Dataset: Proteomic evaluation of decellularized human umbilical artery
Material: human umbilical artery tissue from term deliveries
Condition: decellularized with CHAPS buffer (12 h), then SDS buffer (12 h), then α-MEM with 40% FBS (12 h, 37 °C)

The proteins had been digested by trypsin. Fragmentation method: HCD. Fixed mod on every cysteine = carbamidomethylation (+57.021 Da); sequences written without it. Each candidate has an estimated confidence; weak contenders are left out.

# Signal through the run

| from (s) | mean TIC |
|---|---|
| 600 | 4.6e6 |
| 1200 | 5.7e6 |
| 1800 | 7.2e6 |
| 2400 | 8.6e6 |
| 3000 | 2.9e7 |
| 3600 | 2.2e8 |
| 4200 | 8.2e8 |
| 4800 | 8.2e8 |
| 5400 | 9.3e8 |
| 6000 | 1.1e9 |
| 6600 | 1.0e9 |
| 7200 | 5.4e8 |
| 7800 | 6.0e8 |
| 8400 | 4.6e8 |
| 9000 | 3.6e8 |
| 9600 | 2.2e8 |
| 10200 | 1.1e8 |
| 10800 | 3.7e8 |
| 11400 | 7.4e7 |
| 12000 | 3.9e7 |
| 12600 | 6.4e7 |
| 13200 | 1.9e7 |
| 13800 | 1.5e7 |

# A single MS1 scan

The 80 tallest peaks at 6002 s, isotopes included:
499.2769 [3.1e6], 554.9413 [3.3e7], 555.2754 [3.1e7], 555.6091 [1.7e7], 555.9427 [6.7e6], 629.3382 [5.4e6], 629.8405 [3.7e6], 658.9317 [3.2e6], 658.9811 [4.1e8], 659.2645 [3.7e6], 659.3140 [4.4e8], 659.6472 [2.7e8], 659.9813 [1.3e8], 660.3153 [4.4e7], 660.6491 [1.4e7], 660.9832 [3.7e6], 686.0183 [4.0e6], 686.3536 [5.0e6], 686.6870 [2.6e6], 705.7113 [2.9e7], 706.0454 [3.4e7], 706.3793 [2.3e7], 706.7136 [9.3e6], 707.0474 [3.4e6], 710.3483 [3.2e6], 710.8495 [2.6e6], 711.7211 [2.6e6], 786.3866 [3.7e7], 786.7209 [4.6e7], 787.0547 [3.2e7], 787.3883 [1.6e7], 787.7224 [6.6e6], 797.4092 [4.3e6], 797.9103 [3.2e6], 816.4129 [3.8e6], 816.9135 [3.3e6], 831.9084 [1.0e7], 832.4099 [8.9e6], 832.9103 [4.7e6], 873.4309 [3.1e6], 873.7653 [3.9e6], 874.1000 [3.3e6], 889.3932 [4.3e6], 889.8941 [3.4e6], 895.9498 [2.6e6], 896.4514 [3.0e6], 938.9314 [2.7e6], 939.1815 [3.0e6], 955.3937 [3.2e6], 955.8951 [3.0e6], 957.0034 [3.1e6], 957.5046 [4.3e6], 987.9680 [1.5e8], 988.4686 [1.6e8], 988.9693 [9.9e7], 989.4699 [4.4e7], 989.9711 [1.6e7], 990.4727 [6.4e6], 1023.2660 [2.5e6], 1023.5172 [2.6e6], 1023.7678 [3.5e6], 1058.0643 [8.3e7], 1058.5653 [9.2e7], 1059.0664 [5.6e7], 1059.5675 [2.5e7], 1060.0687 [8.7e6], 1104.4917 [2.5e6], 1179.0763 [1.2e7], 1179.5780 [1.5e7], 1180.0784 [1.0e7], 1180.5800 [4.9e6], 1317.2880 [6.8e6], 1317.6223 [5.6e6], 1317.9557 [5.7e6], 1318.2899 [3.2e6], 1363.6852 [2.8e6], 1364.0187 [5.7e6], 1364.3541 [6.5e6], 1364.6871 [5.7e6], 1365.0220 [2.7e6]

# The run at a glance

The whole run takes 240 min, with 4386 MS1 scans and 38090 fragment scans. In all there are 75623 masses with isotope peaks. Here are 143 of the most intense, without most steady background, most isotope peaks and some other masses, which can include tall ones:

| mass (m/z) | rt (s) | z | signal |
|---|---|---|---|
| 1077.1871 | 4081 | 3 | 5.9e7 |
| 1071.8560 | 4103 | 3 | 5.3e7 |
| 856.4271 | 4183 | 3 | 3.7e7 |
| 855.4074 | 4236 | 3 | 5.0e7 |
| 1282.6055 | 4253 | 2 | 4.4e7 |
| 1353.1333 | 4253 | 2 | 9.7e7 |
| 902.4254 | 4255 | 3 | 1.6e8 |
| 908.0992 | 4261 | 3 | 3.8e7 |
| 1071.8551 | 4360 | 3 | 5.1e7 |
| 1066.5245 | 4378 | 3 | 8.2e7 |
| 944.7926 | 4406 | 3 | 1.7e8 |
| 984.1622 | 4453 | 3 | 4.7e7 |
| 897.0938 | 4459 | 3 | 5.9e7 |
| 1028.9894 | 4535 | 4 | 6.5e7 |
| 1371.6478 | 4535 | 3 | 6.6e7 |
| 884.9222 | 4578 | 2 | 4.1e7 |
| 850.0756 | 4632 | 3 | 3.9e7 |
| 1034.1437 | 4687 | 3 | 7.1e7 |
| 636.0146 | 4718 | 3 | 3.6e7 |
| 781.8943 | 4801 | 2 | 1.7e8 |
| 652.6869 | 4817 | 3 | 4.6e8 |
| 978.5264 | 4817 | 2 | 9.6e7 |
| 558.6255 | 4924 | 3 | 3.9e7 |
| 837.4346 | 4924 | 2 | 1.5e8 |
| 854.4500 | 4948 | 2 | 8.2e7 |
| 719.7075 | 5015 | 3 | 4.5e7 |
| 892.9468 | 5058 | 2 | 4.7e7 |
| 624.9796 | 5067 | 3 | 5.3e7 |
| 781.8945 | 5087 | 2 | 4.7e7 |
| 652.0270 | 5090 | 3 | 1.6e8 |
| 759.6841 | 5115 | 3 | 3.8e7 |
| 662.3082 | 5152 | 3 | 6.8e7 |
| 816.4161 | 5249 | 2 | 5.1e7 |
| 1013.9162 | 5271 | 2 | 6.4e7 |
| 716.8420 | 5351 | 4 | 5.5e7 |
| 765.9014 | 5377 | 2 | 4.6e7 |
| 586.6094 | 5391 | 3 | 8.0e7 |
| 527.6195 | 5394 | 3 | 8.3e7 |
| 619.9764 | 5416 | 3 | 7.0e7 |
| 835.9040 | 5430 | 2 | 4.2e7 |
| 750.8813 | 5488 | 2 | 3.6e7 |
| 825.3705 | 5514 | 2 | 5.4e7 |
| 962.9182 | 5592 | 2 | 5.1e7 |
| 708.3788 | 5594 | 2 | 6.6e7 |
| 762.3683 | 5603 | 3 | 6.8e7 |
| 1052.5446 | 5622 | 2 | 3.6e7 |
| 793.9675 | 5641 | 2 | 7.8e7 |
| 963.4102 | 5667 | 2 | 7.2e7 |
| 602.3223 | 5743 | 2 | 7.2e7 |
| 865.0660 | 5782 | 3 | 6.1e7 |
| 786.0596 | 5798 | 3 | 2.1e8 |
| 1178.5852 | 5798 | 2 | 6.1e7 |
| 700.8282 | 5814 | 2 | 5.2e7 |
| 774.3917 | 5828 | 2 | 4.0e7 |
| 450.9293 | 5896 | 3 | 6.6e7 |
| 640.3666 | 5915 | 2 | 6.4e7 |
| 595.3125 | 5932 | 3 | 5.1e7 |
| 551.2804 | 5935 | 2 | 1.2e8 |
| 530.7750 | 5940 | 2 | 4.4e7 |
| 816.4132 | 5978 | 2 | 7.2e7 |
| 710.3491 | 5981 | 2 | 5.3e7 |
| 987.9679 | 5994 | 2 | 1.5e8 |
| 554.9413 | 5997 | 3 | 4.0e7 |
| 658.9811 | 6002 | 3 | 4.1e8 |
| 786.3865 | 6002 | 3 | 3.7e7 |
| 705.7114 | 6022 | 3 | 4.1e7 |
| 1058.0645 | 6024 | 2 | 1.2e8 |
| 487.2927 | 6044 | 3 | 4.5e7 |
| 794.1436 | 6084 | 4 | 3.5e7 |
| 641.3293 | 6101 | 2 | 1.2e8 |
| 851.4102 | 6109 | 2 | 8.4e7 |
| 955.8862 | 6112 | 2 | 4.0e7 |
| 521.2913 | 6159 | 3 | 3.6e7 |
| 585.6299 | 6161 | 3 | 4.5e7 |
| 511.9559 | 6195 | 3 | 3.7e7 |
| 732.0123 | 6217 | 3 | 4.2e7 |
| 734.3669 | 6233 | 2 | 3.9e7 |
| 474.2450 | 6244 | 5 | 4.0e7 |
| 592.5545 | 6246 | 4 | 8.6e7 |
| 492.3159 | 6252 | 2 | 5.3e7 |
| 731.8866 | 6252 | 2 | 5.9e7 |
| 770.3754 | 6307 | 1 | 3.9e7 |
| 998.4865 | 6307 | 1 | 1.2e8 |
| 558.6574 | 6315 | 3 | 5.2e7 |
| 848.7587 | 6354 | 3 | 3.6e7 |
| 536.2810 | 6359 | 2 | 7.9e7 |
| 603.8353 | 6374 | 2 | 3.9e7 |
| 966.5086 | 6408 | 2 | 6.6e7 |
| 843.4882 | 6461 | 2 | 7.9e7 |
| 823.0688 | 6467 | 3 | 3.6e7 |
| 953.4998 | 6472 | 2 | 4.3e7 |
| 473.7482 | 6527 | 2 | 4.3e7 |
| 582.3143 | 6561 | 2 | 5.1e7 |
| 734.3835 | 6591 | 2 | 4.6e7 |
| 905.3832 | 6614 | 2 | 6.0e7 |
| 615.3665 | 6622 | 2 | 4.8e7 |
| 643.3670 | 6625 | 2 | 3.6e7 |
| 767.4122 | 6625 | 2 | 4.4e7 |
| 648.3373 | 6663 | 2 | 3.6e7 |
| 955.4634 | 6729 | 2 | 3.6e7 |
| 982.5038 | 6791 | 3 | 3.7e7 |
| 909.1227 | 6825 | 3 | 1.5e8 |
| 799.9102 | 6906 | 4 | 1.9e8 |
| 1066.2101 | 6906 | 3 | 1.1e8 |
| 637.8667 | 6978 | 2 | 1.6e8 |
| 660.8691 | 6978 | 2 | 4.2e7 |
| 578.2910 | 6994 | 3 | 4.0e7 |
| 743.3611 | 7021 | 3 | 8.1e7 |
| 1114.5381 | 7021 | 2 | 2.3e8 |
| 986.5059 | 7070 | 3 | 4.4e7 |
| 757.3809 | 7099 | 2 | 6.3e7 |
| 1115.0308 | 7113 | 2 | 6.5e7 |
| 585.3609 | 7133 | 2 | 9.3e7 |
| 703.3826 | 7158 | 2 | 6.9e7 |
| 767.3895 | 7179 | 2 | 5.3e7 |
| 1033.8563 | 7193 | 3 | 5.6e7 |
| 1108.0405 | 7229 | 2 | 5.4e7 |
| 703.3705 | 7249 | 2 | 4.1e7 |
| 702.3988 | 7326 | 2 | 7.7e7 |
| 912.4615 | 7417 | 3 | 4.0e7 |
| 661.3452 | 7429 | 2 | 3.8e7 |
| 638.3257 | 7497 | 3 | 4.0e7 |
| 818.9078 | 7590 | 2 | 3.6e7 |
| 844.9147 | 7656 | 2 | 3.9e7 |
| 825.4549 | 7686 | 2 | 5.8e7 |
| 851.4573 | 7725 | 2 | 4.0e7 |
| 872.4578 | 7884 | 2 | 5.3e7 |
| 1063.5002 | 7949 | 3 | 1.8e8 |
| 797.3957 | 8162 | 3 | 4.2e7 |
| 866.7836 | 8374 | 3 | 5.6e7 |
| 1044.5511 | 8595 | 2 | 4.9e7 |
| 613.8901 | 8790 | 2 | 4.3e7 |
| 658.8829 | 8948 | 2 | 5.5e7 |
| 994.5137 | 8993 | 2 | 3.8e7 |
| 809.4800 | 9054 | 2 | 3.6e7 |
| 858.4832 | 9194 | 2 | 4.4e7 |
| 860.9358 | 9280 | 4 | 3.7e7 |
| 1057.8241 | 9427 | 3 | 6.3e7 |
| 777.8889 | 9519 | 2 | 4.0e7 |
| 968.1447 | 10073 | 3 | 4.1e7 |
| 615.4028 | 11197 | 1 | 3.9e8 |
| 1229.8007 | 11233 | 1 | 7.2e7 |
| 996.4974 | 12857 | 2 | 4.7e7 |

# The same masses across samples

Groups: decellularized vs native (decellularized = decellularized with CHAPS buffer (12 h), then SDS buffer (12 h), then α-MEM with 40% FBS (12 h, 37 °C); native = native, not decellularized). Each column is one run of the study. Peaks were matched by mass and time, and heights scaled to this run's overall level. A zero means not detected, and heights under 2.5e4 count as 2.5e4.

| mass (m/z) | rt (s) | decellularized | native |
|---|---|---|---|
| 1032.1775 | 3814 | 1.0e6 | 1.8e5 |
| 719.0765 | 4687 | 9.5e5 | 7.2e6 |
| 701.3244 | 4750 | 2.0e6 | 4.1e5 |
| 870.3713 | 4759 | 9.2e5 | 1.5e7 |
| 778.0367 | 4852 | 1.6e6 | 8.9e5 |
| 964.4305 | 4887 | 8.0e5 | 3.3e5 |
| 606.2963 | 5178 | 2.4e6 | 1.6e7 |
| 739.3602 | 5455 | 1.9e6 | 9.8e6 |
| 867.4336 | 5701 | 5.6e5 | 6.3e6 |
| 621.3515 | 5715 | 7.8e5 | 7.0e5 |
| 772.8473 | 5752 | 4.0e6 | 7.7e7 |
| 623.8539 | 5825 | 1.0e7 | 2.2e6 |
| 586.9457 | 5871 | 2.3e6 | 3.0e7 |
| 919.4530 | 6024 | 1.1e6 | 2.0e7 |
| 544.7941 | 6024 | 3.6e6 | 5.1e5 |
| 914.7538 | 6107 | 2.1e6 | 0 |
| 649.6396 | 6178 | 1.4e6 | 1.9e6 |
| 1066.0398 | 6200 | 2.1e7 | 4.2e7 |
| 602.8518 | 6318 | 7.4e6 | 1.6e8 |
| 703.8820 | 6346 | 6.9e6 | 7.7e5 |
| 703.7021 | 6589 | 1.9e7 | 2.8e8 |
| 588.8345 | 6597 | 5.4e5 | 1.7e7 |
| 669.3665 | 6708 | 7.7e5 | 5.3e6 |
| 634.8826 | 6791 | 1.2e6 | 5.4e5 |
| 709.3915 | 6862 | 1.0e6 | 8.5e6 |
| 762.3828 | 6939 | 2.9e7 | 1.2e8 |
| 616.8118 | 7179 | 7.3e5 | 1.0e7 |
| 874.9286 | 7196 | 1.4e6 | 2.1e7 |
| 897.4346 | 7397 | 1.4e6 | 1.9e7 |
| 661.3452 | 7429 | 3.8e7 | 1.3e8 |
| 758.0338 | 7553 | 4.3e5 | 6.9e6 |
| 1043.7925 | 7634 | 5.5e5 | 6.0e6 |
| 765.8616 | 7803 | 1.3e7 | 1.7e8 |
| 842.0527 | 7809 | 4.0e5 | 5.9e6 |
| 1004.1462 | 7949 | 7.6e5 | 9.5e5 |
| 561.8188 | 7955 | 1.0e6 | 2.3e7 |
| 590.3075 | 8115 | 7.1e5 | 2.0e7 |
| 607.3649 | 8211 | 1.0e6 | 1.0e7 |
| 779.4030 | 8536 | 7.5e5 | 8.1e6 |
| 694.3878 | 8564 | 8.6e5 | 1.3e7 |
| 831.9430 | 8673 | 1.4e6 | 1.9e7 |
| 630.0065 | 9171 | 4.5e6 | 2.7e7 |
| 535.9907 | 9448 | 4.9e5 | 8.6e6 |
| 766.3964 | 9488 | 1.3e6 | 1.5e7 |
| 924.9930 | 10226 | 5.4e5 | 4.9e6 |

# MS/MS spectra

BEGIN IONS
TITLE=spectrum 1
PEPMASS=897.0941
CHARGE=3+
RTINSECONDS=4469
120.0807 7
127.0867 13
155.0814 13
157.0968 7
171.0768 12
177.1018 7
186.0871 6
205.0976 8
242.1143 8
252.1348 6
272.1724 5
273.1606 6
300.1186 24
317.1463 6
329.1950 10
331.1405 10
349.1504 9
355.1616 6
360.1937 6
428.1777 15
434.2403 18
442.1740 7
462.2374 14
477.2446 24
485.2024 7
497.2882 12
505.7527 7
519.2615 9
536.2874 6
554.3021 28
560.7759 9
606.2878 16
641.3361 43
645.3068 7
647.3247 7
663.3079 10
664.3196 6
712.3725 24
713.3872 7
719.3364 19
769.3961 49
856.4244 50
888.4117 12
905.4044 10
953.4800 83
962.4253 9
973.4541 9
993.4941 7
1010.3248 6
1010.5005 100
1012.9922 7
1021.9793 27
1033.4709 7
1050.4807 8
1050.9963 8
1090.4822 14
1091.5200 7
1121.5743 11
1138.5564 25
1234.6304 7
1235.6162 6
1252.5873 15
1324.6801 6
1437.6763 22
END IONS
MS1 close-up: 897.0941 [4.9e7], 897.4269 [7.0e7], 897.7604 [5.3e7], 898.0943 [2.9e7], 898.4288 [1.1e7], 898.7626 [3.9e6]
Peak labels: 120.0807 -> imm. F; 127.0867 -> GP-CO internal; 155.0814 -> GP internal; 171.0768 -> P[+15.9949]G internal; 177.1018 -> a2; 186.0871 -> QG internal; 205.0976 -> b2; 242.1143 -> PGS internal; 252.1348 -> GPP internal; 272.1724 -> y2; 300.1186 -> P[+15.9949]GE internal; 329.1950 -> y3; 331.1405 -> b4-H2O; 349.1504 -> b4; 355.1616 -> PGSP[+15.9949] internal; 428.1777 -> P[+15.9949]GEQ internal; 434.2403 -> a5; 462.2374 -> b5; 477.2446 -> y11^2; 485.2024 -> P[+15.9949]GEQG internal; 497.2882 -> y5; 505.7527 -> y12^2; 519.2615 -> PP[+15.9949]GPPG internal; 554.3021 -> y6; 560.7759 -> y13-H2O^2; 641.3361 -> y7; 647.3247 -> b7; 712.3725 -> y8; 713.3872 -> y8 isotope; 719.3364 -> y16^2; 769.3961 -> y9; 856.4244 -> y10; 888.4117 -> y20^2; 953.4800 -> y11; 973.4541 -> y22^2; 993.4941 -> b11-H2O; 1010.5005 -> y12; 1012.9922 -> y23-H2O^2; 1021.9793 -> y23^2; 1050.4807 -> y24^2; 1050.9963 -> y24^2 isotope; 1091.5200 -> b12-NH3; 1138.5564 -> y13; 1252.5873 -> b14; 1437.6763 -> y16
Ranked matches:
#1 GFSGLQGPP[+15.9949]GPPGSP[+15.9949]GEQGPSGASGPAGPR (55%)
#2 GFSGLQGPPGPP[+15.9949]GSP[+15.9949]GEQGPSGASGPAGPR (15%)
The doubt is over which residue is modified.
Source protein: Collagen alpha-1(I) chain (COL1A1, P02452), if the peptide is right

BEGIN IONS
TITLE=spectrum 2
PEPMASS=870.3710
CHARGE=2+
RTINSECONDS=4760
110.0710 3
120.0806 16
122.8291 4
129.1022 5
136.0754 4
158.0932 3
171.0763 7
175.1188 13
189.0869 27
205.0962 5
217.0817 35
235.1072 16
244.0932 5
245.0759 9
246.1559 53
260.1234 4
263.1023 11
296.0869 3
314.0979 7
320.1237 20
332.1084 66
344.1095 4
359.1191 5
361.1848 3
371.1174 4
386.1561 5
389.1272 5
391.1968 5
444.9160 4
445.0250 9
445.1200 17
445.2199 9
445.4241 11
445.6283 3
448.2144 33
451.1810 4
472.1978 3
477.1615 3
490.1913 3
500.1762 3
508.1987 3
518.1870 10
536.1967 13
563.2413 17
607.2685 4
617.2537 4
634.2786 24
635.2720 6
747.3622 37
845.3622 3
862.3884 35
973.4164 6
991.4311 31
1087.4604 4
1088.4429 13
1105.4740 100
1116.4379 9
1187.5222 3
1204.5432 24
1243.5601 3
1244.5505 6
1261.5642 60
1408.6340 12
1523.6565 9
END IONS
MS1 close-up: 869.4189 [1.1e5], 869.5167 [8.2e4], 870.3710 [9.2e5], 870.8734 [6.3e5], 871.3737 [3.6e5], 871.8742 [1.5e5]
Peak labels: 120.0806 -> imm. F; 158.0932 -> y1-NH3; 175.1188 -> y1; 189.0869 -> a2; 205.0962 -> FG internal; 217.0817 -> b2; 235.1072 -> DF-CO internal; 244.0932 -> NE internal; 245.0759 -> ED internal; 246.1559 -> y2; 263.1023 -> DF internal; 314.0979 -> b3-H2O; 320.1237 -> DFG internal; 332.1084 -> b3; 359.1191 -> NED internal; 361.1848 -> y3; 389.1272 -> ADSD internal; 448.2144 -> y4; 472.1978 -> NEDL internal; 508.1987 -> a5; 518.1870 -> b5-H2O; 536.1967 -> b5; 563.2413 -> y5; 607.2685 -> a6; 617.2537 -> b6-H2O; 634.2786 -> y6; 635.2720 -> b6; 747.3622 -> y7; 845.3622 -> y8-NH3; 862.3884 -> y8; 973.4164 -> y9-H2O; 991.4311 -> y9; 1087.4604 -> y10-H2O; 1088.4429 -> b10-H2O; 1105.4740 -> y10; 1187.5222 -> y11-NH3; 1204.5432 -> y11; 1243.5601 -> y12-H2O; 1261.5642 -> y12; 1408.6340 -> y13; 1523.6565 -> y14
Ranked matches:
#1 SEDFGVNEDLADSDAR (99%)
Source protein: Annexin A1 (ANXA1, P04083)

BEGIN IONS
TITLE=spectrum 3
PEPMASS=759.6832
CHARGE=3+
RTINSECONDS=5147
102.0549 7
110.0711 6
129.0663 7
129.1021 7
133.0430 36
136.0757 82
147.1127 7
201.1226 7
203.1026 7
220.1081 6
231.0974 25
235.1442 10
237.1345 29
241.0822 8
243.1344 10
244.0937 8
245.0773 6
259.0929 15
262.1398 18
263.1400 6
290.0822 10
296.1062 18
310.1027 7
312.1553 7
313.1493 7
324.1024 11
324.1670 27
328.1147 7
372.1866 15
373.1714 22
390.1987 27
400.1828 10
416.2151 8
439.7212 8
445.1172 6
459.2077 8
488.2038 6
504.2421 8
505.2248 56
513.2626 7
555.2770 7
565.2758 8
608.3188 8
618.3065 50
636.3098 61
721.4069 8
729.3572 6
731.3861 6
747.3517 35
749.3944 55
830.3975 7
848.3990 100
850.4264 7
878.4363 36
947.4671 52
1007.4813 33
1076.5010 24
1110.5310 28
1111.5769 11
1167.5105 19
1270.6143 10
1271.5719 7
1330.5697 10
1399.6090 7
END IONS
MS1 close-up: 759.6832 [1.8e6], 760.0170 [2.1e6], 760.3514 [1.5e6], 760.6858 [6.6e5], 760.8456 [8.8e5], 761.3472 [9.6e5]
Peak labels: 102.0549 -> imm. E; 110.0711 -> imm. H; 129.0663 -> GA internal; 129.1021 -> y1-H2O; 133.0430 -> imm. C(cam); 136.0757 -> imm. Y; 147.1127 -> y1; 201.1226 -> VT internal; 203.1026 -> TE-CO internal; 231.0974 -> TE internal; 235.1442 -> YV-CO internal; 237.1345 -> b2; 241.0822 -> EE-H2O internal; 243.1344 -> LE internal; 244.0937 -> DQ internal; 259.0929 -> EE internal; 262.1398 -> y2; 263.1400 -> YV internal; 290.0822 -> EC internal; 296.1062 -> CY-CO internal; 313.1493 -> PSGA internal; 324.1024 -> CY internal; 324.1670 -> b3; 372.1866 -> y3-H2O; 373.1714 -> y3-NH3; 390.1987 -> y3; 439.7212 -> b9^2; 459.2077 -> TEID internal; 488.2038 -> y4-NH3; 504.2421 -> b10^2; 505.2248 -> y4; 555.2770 -> PSGALE internal; 565.2758 -> b6; 608.3188 -> a7; 618.3065 -> y5; 636.3098 -> b7; 721.4069 -> a8; 731.3861 -> b8-H2O; 747.3517 -> y6; 749.3944 -> b8; 848.3990 -> y7; 878.4363 -> b9; 947.4671 -> y8; 1007.4813 -> b10; 1110.5310 -> y9; 1167.5105 -> b11; 1330.5697 -> b12; 1399.6090 -> y11
Ranked matches:
#1 VHSPSGALEECYVTEIDQDK (99%)
Source protein: Filamin-A (FLNA, P21333)

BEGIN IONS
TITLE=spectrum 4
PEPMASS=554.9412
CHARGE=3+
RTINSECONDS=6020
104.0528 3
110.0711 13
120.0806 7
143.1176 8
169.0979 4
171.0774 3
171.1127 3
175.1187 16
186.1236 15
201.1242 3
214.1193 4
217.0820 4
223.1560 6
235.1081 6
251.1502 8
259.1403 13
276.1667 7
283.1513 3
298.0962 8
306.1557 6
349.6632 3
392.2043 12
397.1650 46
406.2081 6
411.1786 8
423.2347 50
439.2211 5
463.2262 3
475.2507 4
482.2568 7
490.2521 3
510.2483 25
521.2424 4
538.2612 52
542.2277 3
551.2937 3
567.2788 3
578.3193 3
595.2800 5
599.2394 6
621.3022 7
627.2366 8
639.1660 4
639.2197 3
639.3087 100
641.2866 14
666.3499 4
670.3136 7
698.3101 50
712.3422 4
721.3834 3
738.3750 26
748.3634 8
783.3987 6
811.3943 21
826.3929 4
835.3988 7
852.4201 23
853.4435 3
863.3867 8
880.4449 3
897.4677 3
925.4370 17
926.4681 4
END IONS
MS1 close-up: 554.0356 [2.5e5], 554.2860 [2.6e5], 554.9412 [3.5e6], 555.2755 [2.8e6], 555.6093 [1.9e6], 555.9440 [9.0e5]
Peak labels: 104.0528 -> imm. M; 110.0711 -> imm. H; 120.0806 -> imm. F; 143.1176 -> GI-CO internal; 171.1127 -> GI internal; 175.1187 -> y1; 186.1236 -> NV-CO internal; 201.1242 -> VT internal; 214.1193 -> NV internal; 217.0820 -> TD internal; 223.1560 -> HL-CO internal; 251.1502 -> HL internal; 259.1403 -> y2-NH3; 276.1667 -> y2; 298.0962 -> CH internal; 397.1650 -> b3; 411.1786 -> CHL internal; 423.2347 -> y3; 463.2262 -> b8^2; 482.2568 -> a4; 510.2483 -> b4; 538.2612 -> y4; 542.2277 -> CHLM internal; 621.3022 -> y5-H2O; 639.3087 -> y5; 641.2866 -> b5; 670.3136 -> a6; 698.3101 -> b6; 738.3750 -> y6; 783.3987 -> a7; 811.3943 -> b7; 835.3988 -> y7-NH3; 852.4201 -> y7; 925.4370 -> b8
Ranked matches:
#1 VCHLMGINVTDFTR (99%)
Source protein: Myosin-11 (MYH11, P35749)

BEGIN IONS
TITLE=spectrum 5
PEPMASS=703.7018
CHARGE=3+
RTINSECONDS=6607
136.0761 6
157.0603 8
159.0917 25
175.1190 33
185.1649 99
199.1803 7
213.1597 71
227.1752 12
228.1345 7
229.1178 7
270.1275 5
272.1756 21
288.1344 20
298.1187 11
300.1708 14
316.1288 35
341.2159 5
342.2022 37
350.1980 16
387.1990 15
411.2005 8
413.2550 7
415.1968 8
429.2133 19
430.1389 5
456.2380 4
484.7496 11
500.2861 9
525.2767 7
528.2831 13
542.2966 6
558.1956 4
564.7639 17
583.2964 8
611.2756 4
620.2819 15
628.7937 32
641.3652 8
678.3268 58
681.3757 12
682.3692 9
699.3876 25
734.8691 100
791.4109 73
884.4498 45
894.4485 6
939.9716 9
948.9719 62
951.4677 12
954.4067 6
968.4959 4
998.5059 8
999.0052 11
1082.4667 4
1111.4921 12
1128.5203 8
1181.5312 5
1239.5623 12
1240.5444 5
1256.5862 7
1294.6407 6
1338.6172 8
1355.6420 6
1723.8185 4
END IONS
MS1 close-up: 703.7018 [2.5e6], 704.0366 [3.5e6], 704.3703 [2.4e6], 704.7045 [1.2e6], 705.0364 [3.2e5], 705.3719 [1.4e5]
Peak labels: 159.0917 -> imm. W; 175.1190 -> y1; 185.1649 -> a2; 199.1803 -> II-CO internal; 213.1597 -> b2; 227.1752 -> II internal; 228.1345 -> VQ internal; 229.1178 -> VE internal; 272.1756 -> WI-CO internal; 288.1344 -> EW-CO internal; 298.1187 -> EW-H2O internal; 300.1708 -> WI internal; 316.1288 -> EW internal; 341.2159 -> IVQ internal; 342.2022 -> b3; 350.1980 -> y6^2; 387.1990 -> y3; 411.2005 -> EWI-H2O internal; 413.2550 -> WII internal; 415.1968 -> VEW internal; 429.2133 -> EWI internal; 430.1389 -> CGPD internal; 456.2380 -> y8^2; 484.7496 -> y9^2; 500.2861 -> a4; 525.2767 -> PDVGR internal; 528.2831 -> b4; 542.2966 -> EWII internal; 564.7639 -> y10^2; 583.2964 -> y5-NH3; 620.2819 -> y11-NH3^2; 628.7937 -> y11^2; 641.3652 -> b5; 678.3268 -> y12^2; 681.3757 -> y6-H2O; 682.3692 -> y6-NH3; 699.3876 -> y6; 734.8691 -> y13^2; 791.4109 -> y14^2; 884.4498 -> y15^2; 894.4485 -> y8-NH3; 939.9716 -> y16-H2O^2; 948.9719 -> y16^2; 951.4677 -> y9-NH3; 968.4959 -> y9; 998.5059 -> y17^2; 999.0052 -> y17^2 isotope; 1111.4921 -> y10-NH3; 1128.5203 -> y10; 1239.5623 -> y11-NH3; 1256.5862 -> y11; 1338.6172 -> y12-NH3; 1355.6420 -> y12
Ranked matches:
#1 LVEWIIVQCGPDVGRPDR (99%)
Source protein: Transgelin (TAGLN, Q01995)

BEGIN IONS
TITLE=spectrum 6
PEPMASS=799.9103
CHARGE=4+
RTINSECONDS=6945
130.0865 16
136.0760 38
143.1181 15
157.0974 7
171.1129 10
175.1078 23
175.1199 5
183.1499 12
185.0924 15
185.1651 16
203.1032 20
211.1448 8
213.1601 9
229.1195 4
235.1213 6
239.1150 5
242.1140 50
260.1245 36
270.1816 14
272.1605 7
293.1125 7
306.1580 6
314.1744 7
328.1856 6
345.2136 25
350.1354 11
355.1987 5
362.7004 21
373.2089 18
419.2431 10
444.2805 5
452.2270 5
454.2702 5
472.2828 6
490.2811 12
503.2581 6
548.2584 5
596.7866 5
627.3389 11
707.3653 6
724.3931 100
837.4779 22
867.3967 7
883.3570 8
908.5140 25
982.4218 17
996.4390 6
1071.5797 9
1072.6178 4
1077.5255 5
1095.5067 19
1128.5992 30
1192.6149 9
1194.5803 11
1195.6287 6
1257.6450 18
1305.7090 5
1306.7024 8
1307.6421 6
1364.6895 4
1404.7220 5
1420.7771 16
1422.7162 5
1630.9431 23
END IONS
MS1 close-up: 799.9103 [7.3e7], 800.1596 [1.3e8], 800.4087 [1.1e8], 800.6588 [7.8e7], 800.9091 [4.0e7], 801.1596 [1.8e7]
Peak labels: 136.0760 -> imm. Y; 143.1181 -> GI-CO internal; 157.0974 -> GV internal; 171.1129 -> GI internal; 175.1078 -> a2; 175.1199 -> y1; 183.1499 -> PI-CO internal; 185.0924 -> b2-H2O; 185.1651 -> IV-CO internal; 203.1032 -> b2; 211.1448 -> PI internal; 213.1601 -> IV internal; 229.1195 -> LD internal; 235.1213 -> PH internal; 239.1150 -> TH internal; 242.1140 -> b3-H2O; 260.1245 -> b3; 270.1816 -> GIV internal; 272.1605 -> TGI internal; 293.1125 -> YE internal; 306.1580 -> y2; 314.1744 -> y5^2; 328.1856 -> VLD internal; 345.2136 -> a4; 350.1354 -> YEG internal; 355.1987 -> b4-H2O; 362.7004 -> y6^2; 373.2089 -> b4; 419.2431 -> y3; 452.2270 -> VTHN internal; 454.2702 -> b5-H2O; 490.2811 -> y4; 503.2581 -> PIYE internal; 627.3389 -> y5; 707.3653 -> y6-NH3; 724.3931 -> y6; 837.4779 -> y7; 908.5140 -> y8; 1071.5797 -> y9; 1128.5992 -> y10; 1257.6450 -> y11
Ranked matches:
#1 TTGIVLDSGDGVTHNVPIYEGYALPHAIMR (99%)
Source protein: Actin, gamma-enteric smooth muscle (ACTG2, P63267) (or a close relative)

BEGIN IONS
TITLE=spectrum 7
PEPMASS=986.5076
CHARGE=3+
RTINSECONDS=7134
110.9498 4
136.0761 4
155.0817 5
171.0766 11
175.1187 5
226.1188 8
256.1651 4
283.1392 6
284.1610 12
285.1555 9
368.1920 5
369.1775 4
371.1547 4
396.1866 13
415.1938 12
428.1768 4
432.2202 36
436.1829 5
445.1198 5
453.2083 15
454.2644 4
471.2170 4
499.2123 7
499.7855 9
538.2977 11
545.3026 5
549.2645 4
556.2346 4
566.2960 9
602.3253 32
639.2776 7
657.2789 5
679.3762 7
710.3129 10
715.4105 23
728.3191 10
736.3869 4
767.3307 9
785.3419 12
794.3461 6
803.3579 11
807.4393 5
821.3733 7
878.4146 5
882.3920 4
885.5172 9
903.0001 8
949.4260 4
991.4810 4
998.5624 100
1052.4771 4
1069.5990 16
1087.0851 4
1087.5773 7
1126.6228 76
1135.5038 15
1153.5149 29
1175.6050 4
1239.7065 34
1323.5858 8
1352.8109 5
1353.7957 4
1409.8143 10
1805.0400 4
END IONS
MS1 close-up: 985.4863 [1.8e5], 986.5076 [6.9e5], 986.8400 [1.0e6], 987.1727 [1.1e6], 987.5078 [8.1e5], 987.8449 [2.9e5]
Peak labels: 155.0817 -> b2; 171.0766 -> P[+15.9949]G internal; 175.1187 -> y1; 226.1188 -> PQ internal; 283.1392 -> GPQ internal; 284.1610 -> P[+15.9949]GI internal; 369.1775 -> PP[+15.9949]GT internal; 371.1547 -> PSGE internal; 396.1866 -> P[+15.9949]GPQ internal; 415.1938 -> y4-NH3; 428.1768 -> b5; 432.2202 -> y4; 453.2083 -> P[+15.9949]GPQG internal; 454.2644 -> P[+15.9949]GILG internal; 471.2170 -> a6; 499.2123 -> b6; 499.7855 -> y10^2; 545.3026 -> y5; 556.2346 -> b7; 566.2960 -> P[+15.9949]GPQGL internal; 602.3253 -> y6; 639.2776 -> b8-H2O; 657.2789 -> b8; 710.3129 -> b9-H2O; 715.4105 -> y7; 728.3191 -> b9; 767.3307 -> b10-H2O; 785.3419 -> b10; 882.3920 -> b11; 885.5172 -> y9; 903.0001 -> y19^2; 998.5624 -> y10; 1052.4771 -> b13; 1069.5990 -> y11; 1087.0851 -> y23^2; 1087.5773 -> y23^2 isotope; 1126.6228 -> y12; 1135.5038 -> b14-H2O; 1153.5149 -> b14; 1239.7065 -> y13; 1323.5858 -> b16; 1409.8143 -> y15
Ranked matches:
#1 GPSGEAGTAGPP[+15.9949]GTP[+15.9949]GPQGLLGAP[+15.9949]GILGLP[+15.9949]GSR (70%)
Source protein: Collagen alpha-2(I) chain (COL1A2, P08123), if the peptide is right

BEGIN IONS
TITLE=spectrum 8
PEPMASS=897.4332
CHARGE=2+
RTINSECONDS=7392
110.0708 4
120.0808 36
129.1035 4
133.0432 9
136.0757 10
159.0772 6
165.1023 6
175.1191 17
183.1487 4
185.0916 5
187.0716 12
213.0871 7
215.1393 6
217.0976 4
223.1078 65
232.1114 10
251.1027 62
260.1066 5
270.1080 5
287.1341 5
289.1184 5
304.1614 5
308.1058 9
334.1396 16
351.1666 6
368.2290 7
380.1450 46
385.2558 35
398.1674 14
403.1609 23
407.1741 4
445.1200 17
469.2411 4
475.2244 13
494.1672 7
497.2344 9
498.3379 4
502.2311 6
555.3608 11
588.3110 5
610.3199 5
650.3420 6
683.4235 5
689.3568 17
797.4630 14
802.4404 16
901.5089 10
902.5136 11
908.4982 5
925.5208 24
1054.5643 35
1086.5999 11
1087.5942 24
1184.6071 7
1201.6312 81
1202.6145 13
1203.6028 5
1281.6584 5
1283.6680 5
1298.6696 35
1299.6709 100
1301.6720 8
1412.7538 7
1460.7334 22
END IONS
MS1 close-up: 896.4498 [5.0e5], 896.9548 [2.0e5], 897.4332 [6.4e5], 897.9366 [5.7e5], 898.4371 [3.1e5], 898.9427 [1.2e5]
Peak labels: 120.0808 -> imm. F; 133.0432 -> imm. C(cam); 159.0772 -> a2; 175.1191 -> y1; 187.0716 -> b2; 334.1396 -> b3; 368.2290 -> y3-NH3; 385.2558 -> y3; 407.1741 -> FCV internal; 494.1672 -> b4; 498.3379 -> y4; 555.3608 -> y5; 683.4235 -> y6; 797.4630 -> y7; 908.4982 -> y8-NH3; 925.5208 -> y8; 1054.5643 -> y9; 1184.6071 -> y10-NH3; 1201.6312 -> y10; 1202.6145 -> y10 isotope; 1203.6028 -> y10 2nd isotope; 1283.6680 -> y11-NH3; 1460.7334 -> y12
Ranked matches:
#1 DAFCVFEQNQGLPLR (99%)
Source protein: Amine oxidase [copper-containing] 3 (AOC3, Q16853)

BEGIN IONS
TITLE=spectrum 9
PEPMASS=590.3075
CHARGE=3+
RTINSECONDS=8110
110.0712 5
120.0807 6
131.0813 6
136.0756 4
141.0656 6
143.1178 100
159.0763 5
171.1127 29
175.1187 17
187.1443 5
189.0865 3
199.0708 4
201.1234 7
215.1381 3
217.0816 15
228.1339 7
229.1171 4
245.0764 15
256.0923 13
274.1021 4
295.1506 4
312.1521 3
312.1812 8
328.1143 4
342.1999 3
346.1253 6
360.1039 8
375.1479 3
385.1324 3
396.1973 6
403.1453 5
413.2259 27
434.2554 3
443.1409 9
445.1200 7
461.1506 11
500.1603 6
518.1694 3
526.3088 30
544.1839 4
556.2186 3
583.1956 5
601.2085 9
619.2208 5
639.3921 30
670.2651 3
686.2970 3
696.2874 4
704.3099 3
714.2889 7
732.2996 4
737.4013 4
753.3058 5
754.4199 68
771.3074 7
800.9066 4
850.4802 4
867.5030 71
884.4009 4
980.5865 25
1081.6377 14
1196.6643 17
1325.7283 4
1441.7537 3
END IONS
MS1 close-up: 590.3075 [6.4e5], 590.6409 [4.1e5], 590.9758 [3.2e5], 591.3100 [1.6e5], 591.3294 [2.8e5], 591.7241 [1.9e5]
Peak labels: 110.0712 -> imm. H; 131.0813 -> GT-CO internal; 141.0656 -> GT-H2O internal; 143.1178 -> a2; 159.0763 -> GT internal; 171.1127 -> b2; 175.1187 -> y1; 187.1443 -> TI-CO internal; 189.0865 -> TD-CO internal; 199.0708 -> TD-H2O internal; 201.1234 -> ID-CO internal; 215.1381 -> TI internal; 217.0816 -> TD internal; 228.1339 -> b3; 229.1171 -> ID internal; 245.0764 -> DE internal; 256.0923 -> GTD-H2O internal; 274.1021 -> GTD internal; 295.1506 -> y2-NH3; 312.1812 -> y2; 328.1143 -> TDE-H2O internal; 342.1999 -> IID internal; 346.1253 -> TDE internal; 360.1039 -> DED internal; 396.1973 -> y3-NH3; 403.1453 -> GTDE internal; 413.2259 -> y3; 434.2554 -> y7^2; 461.1506 -> TDED internal; 526.3088 -> y4; 639.3921 -> y5; 670.2651 -> b7-H2O; 754.4199 -> y6; 771.3074 -> b8-H2O; 850.4802 -> y7-NH3; 867.5030 -> y7; 884.4009 -> b9-H2O; 980.5865 -> y8; 1081.6377 -> y9; 1196.6643 -> y10
Ranked matches:
#1 GLGTDEDTIIDIITHR (99%)
Source protein: Annexin A6 (ANXA6, P08133)

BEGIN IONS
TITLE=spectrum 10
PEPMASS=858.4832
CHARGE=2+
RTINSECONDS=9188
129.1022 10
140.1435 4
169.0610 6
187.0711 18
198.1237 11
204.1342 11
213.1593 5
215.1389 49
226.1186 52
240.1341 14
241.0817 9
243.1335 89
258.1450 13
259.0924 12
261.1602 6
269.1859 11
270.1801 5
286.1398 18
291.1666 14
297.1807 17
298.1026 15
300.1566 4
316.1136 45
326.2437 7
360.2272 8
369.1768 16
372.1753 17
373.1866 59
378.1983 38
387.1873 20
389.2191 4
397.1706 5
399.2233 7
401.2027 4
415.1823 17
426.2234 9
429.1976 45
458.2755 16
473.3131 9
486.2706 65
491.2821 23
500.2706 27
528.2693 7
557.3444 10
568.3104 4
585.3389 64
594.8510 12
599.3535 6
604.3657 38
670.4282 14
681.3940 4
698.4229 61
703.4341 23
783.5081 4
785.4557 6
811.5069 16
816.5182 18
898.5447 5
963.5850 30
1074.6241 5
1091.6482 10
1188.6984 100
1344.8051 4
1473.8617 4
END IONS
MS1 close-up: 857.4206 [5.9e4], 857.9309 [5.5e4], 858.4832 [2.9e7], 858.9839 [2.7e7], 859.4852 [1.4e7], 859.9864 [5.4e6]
Peak labels: 129.1022 -> y1-H2O; 169.0610 -> EG-H2O internal; 187.0711 -> EG internal; 198.1237 -> PQ-CO internal; 204.1342 -> y2; 213.1593 -> LV internal; 215.1389 -> a2; 226.1186 -> PQ internal; 241.0817 -> EE-H2O internal; 243.1335 -> b2; 259.0924 -> EE internal; 261.1602 -> FL internal; 286.1398 -> EGV internal; 291.1666 -> y3; 298.1026 -> EEG-H2O internal; 316.1136 -> EEG internal; 326.2437 -> LVL internal; 360.2272 -> FLV internal; 372.1753 -> b3; 373.1866 -> PQF internal; 378.1983 -> y4; 389.2191 -> QFL internal; 401.2027 -> a4; 415.1823 -> EEGV internal; 429.1976 -> b4; 473.3131 -> FLVL internal; 486.2706 -> PQFL internal; 491.2821 -> y5; 500.2706 -> a5; 528.2693 -> b5; 585.3389 -> PQFLV internal; 594.8510 -> y11^2; 604.3657 -> y6; 698.4229 -> PQFLVL internal; 703.4341 -> y7; 816.5182 -> y8; 963.5850 -> y9; 1074.6241 -> y10-NH3; 1091.6482 -> y10; 1188.6984 -> y11
Ranked matches:
#1 IEEGVPQFLVLISSGK (99%)
Source protein: Collagen alpha-3(VI) chain (COL6A3, P12111)

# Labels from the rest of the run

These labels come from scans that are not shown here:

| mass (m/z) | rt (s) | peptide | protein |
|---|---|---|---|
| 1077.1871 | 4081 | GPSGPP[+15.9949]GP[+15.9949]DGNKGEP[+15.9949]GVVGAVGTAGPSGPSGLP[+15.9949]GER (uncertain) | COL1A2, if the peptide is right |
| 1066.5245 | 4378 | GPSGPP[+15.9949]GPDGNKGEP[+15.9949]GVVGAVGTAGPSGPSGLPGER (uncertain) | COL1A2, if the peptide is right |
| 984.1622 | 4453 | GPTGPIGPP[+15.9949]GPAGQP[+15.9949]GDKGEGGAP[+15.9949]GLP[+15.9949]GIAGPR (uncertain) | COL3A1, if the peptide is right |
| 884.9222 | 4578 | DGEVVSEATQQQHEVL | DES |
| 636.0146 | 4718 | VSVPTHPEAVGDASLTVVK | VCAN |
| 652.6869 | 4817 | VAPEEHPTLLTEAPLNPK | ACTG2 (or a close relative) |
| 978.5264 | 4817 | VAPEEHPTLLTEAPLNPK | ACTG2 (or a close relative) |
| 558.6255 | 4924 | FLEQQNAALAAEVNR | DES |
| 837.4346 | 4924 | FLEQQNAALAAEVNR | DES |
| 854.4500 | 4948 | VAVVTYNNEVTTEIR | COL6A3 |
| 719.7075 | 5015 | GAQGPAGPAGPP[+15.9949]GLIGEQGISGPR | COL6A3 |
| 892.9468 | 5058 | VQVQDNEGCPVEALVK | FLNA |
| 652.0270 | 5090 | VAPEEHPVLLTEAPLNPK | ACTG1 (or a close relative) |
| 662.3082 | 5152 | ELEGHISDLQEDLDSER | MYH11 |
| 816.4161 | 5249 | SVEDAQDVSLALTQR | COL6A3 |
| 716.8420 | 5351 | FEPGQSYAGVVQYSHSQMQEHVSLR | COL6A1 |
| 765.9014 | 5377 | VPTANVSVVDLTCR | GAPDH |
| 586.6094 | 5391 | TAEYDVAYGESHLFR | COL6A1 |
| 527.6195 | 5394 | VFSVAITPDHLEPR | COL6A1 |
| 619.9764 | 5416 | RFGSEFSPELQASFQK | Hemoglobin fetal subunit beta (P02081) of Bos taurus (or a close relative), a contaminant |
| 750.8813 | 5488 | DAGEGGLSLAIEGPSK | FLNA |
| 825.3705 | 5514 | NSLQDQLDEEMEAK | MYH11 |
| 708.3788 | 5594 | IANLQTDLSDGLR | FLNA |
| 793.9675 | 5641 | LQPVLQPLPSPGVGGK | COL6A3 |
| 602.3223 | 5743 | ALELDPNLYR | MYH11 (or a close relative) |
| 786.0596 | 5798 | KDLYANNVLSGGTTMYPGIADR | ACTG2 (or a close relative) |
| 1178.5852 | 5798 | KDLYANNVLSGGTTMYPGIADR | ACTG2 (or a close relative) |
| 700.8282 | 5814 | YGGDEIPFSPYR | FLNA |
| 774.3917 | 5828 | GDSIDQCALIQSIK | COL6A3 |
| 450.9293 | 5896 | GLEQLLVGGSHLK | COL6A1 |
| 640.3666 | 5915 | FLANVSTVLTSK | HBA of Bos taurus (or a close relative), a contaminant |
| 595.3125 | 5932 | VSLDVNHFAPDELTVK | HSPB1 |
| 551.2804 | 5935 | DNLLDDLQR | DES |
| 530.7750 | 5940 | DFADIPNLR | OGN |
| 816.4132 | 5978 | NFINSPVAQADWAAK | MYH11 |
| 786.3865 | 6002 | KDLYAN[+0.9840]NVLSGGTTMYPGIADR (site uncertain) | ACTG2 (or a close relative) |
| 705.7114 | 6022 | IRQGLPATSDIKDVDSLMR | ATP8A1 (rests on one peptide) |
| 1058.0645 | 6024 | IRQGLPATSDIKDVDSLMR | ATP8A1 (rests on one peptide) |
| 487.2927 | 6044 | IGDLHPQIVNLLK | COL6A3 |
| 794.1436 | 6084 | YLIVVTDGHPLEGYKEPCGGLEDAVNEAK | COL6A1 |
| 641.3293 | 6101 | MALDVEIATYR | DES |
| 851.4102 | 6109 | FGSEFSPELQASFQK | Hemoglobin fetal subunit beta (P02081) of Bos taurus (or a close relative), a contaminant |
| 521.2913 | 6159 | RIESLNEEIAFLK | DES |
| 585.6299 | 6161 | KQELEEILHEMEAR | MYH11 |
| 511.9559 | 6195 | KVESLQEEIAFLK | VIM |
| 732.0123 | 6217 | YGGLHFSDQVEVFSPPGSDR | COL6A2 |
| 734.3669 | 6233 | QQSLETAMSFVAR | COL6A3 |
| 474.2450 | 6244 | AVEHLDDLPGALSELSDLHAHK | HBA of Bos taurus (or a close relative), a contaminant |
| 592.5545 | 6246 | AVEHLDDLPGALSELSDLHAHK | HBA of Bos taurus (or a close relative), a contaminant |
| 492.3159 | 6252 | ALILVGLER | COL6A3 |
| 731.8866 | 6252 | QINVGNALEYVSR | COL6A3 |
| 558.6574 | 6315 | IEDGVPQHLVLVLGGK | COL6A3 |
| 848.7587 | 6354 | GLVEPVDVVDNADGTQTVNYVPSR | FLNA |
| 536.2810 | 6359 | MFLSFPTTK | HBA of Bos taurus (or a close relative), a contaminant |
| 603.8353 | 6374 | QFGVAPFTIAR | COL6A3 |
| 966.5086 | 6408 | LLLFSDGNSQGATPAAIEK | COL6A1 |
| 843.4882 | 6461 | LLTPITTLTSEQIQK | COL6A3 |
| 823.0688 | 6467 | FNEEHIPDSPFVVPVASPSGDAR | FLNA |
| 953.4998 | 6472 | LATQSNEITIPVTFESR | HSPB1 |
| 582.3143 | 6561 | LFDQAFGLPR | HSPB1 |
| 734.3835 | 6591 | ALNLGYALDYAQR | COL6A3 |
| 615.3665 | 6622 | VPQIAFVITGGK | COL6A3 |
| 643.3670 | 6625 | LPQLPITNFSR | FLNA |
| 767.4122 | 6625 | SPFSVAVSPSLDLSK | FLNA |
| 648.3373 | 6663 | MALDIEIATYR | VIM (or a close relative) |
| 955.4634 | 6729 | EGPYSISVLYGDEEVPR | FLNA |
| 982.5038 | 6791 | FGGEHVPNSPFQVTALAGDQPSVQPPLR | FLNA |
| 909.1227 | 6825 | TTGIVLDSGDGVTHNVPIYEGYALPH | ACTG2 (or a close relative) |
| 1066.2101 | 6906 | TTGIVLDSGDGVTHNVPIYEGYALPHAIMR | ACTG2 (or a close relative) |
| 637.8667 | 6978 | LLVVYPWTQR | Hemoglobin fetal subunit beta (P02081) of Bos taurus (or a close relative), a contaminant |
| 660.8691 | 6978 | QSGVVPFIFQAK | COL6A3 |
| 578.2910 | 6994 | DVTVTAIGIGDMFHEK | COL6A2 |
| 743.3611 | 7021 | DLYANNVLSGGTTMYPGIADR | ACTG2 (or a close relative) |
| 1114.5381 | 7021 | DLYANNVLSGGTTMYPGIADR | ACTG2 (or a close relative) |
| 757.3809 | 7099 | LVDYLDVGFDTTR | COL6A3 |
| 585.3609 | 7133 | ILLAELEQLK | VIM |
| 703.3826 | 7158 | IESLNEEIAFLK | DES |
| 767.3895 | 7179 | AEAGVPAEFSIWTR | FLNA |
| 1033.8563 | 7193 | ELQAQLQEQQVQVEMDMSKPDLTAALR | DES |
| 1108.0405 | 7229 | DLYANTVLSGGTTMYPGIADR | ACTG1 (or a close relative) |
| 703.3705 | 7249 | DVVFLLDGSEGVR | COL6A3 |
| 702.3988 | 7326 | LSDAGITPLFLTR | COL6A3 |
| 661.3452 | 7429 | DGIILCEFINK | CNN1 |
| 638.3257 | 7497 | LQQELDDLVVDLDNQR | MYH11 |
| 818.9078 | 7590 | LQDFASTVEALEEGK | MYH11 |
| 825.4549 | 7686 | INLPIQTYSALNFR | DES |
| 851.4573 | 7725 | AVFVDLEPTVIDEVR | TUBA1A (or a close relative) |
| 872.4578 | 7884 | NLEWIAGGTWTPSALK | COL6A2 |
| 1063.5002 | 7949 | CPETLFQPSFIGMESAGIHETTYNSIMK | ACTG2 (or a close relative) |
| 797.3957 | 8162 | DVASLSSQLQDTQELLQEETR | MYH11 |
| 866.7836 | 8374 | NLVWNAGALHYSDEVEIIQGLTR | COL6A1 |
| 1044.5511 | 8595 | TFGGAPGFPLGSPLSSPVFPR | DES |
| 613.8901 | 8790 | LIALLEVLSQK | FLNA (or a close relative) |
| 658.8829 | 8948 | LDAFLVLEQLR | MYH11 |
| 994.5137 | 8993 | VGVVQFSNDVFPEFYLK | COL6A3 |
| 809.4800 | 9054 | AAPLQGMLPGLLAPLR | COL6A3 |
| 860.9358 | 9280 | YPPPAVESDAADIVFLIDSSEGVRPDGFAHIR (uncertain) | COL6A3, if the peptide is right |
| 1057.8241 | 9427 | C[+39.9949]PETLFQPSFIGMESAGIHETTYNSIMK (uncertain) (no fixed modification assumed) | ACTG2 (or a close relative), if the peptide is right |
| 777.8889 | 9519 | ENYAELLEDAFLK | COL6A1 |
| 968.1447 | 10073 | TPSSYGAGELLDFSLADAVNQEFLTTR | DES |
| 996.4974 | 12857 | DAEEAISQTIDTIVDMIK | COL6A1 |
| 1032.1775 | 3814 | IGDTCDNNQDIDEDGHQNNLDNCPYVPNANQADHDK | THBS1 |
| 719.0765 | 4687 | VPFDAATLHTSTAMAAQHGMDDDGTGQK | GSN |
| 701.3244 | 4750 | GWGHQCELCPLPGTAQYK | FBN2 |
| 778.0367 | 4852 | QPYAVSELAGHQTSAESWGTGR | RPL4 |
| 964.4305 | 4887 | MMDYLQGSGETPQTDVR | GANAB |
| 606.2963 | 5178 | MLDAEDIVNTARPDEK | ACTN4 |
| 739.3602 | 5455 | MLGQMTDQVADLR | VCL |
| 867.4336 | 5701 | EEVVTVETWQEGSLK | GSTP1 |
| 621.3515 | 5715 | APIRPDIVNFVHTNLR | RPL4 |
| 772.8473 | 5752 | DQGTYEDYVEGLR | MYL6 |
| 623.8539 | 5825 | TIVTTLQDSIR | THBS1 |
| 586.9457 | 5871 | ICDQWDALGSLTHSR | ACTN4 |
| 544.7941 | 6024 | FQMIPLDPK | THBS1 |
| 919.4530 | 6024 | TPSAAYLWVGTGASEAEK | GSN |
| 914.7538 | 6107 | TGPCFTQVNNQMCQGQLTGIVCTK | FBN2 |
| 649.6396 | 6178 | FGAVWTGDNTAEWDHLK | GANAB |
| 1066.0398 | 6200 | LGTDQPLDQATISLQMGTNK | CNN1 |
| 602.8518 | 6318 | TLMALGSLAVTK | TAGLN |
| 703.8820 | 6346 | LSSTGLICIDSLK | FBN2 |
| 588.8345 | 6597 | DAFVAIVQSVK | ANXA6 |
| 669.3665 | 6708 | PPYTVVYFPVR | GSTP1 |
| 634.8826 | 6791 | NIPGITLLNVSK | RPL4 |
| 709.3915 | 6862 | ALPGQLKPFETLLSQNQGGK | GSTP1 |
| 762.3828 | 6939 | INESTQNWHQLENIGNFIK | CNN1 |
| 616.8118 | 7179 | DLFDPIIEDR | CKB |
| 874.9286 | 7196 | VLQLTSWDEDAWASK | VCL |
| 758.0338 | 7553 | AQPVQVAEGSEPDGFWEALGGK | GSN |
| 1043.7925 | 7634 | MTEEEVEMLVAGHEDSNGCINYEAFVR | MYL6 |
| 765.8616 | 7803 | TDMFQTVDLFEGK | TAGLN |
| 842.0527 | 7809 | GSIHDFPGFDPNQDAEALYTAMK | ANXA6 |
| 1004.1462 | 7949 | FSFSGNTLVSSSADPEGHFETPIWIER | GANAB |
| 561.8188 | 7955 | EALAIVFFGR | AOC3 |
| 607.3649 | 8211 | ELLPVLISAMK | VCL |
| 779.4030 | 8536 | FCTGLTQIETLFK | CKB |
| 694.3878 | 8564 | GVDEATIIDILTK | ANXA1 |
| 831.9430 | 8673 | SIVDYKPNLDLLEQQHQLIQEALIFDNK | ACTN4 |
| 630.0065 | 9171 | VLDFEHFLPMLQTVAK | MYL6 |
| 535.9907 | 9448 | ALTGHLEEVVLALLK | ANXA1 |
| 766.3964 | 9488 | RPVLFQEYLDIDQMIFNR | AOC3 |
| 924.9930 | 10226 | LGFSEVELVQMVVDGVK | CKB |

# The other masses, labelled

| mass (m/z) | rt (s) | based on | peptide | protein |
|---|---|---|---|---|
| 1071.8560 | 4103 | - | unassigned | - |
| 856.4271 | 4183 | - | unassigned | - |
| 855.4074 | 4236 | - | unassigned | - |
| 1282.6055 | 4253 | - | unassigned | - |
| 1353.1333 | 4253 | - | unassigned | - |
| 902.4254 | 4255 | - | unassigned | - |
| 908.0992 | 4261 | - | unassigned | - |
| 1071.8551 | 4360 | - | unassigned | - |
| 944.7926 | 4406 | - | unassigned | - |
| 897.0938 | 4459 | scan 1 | GFSGLQGPP[+15.9949]GPPGSP[+15.9949]GEQGPSGASGPAGPR (uncertain) | COL1A1, if the peptide is right |
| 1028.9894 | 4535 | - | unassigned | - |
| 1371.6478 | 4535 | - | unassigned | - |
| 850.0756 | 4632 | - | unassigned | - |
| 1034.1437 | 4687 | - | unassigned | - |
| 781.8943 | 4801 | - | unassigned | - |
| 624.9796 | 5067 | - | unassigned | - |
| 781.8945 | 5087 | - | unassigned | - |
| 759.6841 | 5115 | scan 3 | VHSPSGALEECYVTEIDQDK | FLNA |
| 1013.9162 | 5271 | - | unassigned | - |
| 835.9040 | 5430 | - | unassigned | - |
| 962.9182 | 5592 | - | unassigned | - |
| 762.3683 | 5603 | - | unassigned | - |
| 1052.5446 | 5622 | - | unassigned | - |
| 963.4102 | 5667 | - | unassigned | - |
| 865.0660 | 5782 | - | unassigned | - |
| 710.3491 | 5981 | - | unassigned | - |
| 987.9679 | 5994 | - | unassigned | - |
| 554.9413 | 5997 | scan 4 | VCHLMGINVTDFTR | MYH11 |
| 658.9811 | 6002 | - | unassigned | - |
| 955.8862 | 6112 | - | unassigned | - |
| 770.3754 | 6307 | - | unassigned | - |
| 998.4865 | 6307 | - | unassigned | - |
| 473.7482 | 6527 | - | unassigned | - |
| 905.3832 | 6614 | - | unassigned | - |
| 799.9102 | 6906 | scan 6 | TTGIVLDSGDGVTHNVPIYEGYALPHAIMR | ACTG2 (or a close relative) |
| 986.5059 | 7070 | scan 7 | GPSGEAGTAGPP[+15.9949]GTP[+15.9949]GPQGLLGAP[+15.9949]GILGLP[+15.9949]GSR (uncertain) | COL1A2, if the peptide is right |
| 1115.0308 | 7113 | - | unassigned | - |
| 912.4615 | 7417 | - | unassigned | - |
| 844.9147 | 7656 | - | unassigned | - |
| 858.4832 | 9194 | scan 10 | IEEGVPQFLVLISSGK | COL6A3 |
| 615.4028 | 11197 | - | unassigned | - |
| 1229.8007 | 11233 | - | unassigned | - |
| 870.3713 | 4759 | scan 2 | SEDFGVNEDLADSDAR | ANXA1 |
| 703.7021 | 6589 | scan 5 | LVEWIIVQCGPDVGRPDR | TAGLN |
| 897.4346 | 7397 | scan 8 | DAFCVFEQNQGLPLR | AOC3 |
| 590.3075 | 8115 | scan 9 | GLGTDEDTIIDIITHR | ANXA6 |

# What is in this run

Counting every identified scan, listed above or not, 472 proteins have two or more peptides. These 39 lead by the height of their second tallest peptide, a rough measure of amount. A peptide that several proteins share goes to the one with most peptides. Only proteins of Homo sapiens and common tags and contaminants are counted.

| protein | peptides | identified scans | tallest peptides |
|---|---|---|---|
| Actin, gamma-enteric smooth muscle (ACTG2, P63267) | 60 | 2123 | 4.6e8 4.1e8 3.6e8 |
| Desmin (DES, P17661) | 32 | 354 | 1.5e8 1.2e8 1.2e8 |
| Hemoglobin fetal subunit beta (P02081, Bos taurus), a common contaminant | 14 | 154 | 1.6e8 8.8e7 8.4e7 |
| Collagen alpha-1(VI) chain (COL6A1, P12109) | 39 | 346 | 8.3e7 8.0e7 6.6e7 |
| Collagen alpha-3(VI) chain (COL6A3, P12111) | 127 | 585 | 8.2e7 7.9e7 7.8e7 |
| Hemoglobin subunit alpha (HBA, P01966, Bos taurus), a common contaminant | 14 | 87 | 8.6e7 7.9e7 6.7e7 |
| Myosin-11 (MYH11, P35749) | 89 | 314 | 7.2e7 7.2e7 6.8e7 |
| Collagen alpha-1(I) chain (COL1A1, P02452) | 17 | 84 | 7.1e7 5.9e7 1.5e6 |
| Actin, cytoplasmic 2 (ACTG1, P63261) | 18 | 252 | 1.6e8 5.4e7 3.8e7 |
| Filamin-A (FLNA, P21333) | 100 | 563 | 6.6e7 5.3e7 5.2e7 |
| Collagen alpha-2(VI) chain (COL6A2, P12110) | 23 | 212 | 5.3e7 5.1e7 4.2e7 |
| Heat shock protein beta-1 (HSPB1, P04792) | 13 | 50 | 5.1e7 5.1e7 4.3e7 |
| Collagen alpha-2(I) chain (COL1A2, P08123) | 12 | 59 | 8.2e7 4.4e7 1.4e7 |
| Vimentin (VIM, P08670) | 22 | 92 | 9.3e7 3.7e7 3.7e7 |
| Mimecan (OGN, P20774) | 12 | 43 | 4.4e7 3.3e7 2.5e7 |
| Tubulin alpha-1A chain (TUBA1A, Q71U36) (or a close relative) | 17 | 58 | 4.0e7 3.2e7 2.4e7 |
| Glyceraldehyde-3-phosphate dehydrogenase (GAPDH, P04406) | 17 | 55 | 4.6e7 3.2e7 2.5e7 |
| Calponin-1 (CNN1, P51911) | 16 | 47 | 3.8e7 2.9e7 2.1e7 |
| Trypsin (P00761, Sus scrofa), a common contaminant | 4 | 15 | 3.4e7 2.7e7 1.3e6 |
| Decorin (DCN, P07585) | 12 | 60 | 3.2e7 2.6e7 2.0e7 |
| Versican core protein (VCAN, P13611) | 11 | 37 | 3.6e7 2.5e7 8.7e6 |
| Protein-glutamine gamma-glutamyltransferase 2 (TGM2, P21980) | 34 | 107 | 2.8e7 2.4e7 2.1e7 |
| Tubulin beta chain (TUBB, P07437) | 25 | 73 | 2.7e7 2.4e7 2.3e7 |
| Basement membrane-specific heparan sulfate proteoglycan core protein (HSPG2, P98160) | 104 | 299 | 2.5e7 2.2e7 2.1e7 |
| Fibrinogen beta chain (FGB, P02675) | 18 | 59 | 2.3e7 2.2e7 1.5e7 |
| Fibronectin (FN1, P02751) | 76 | 182 | 2.2e7 2.0e7 1.5e7 |
| Prolargin (PRELP, P51888) | 16 | 36 | 3.3e7 2.0e7 1.1e7 |
| Fibrinogen gamma chain (FGG, P02679) | 18 | 52 | 3.5e7 1.9e7 1.7e7 |
| Fibulin-1 (FBLN1, P23142) | 10 | 25 | 1.9e7 1.8e7 7.2e6 |
| Biglycan (BGN, P21810) | 9 | 45 | 2.0e7 1.6e7 1.5e7 |
| Transgelin (TAGLN, Q01995) | 6 | 12 | 1.9e7 1.3e7 7.4e6 |
| Cysteine and glycine-rich protein 1 (CSRP1, P21291) | 6 | 12 | 1.9e7 1.2e7 3.3e6 |
| Myosin-9 (MYH9, P35579) | 41 | 81 | 1.4e7 1.1e7 9.6e6 |
| Alpha-enolase (ENO1, P06733) | 11 | 32 | 1.2e7 1.1e7 8.8e6 |
| Fibrinogen alpha chain (FGA, P02671) | 9 | 29 | 2.9e7 1.1e7 4.0e6 |
| PDZ and LIM domain protein 7 (PDLIM7, Q9NR12) | 10 | 27 | 1.1e7 1.0e7 8.0e6 |
| Collagen alpha-1(III) chain (COL3A1, P02461) | 4 | 21 | 4.7e7 1.0e7 5.4e5 |
| Caveolae-associated protein 1 (CAVIN1, Q6NZI2) | 4 | 14 | 1.3e7 9.7e6 7.1e6 |
| Prothrombin (F2, P00735, Bos taurus), a common contaminant | 13 | 31 | 1.1e7 8.9e6 7.1e6 |

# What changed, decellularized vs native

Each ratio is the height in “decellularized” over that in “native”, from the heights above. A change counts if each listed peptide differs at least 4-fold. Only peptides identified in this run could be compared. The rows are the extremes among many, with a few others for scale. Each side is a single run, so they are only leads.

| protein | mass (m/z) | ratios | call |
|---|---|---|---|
| Fibrillin-2 (FBN2, P35556) | 703.8820, 914.7538, 701.3244 | 9, over 84, 4.9 | higher in decellularized |
| Thrombospondin-1 (THBS1, P07996) | 623.8539, 544.7941, 1032.1775 | 4.5, 7.1, 5.6 | higher in decellularized |
| Large ribosomal subunit protein uL4 (RPL4, P36578) | 778.0367, 634.8826, 621.3515 | 1.8, 2.2, 1.1 | no clear change |
| Neutral alpha-glucosidase AB (GANAB, Q14697) | 649.6396, 964.4305, 1004.1462 | 0.74, 2.4, 0.8 | no clear change |
| Calponin-1 (CNN1, P51911) | 661.3452, 762.3828, 1066.0398 | 0.29, 0.24, 0.5 | no clear change |
| Glutathione S-transferase P (GSTP1, P09211) | 709.3915, 669.3665, 867.4336 | 0.12, 0.15, 0.089 | lower in decellularized |
| Vinculin (VCL, P18206) | 739.3602, 874.9286, 607.3649 | 0.19, 0.067, 0.1 | lower in decellularized |
| Creatine kinase B-type (CKB, P12277) | 779.4030, 616.8118, 924.9930 | 0.093, 0.073, 0.11 | lower in decellularized |
| Myosin light polypeptide 6 (MYL6, P60660) | 630.0065, 772.8473, 1043.7925 | 0.17, 0.052, 0.092 | lower in decellularized |
| Alpha-actinin-4 (ACTN4, O43707) | 606.2963, 586.9457, 831.9430 | 0.15, 0.077, 0.074 | lower in decellularized |
| Amine oxidase [copper-containing] 3 (AOC3, Q16853) | 897.4346, 766.3964, 561.8188 | 0.074, 0.087, 0.043 | lower in decellularized |
| Transgelin (TAGLN, Q01995) | 703.7021, 765.8616, 602.8518 | 0.068, 0.076, 0.046 | lower in decellularized |
| Gelsolin (GSN, P06396) | 919.4530, 719.0765, 758.0338 | 0.055, 0.13, 0.062 | lower in decellularized |
| Annexin A1 (ANXA1, P04083) | 870.3713, 694.3878, 535.9907 | 0.061, 0.066, 0.057 | lower in decellularized |
| Annexin A6 (ANXA6, P08133) | 590.3075, 588.8345, 842.0527 | 0.035, 0.032, 0.068 | lower in decellularized |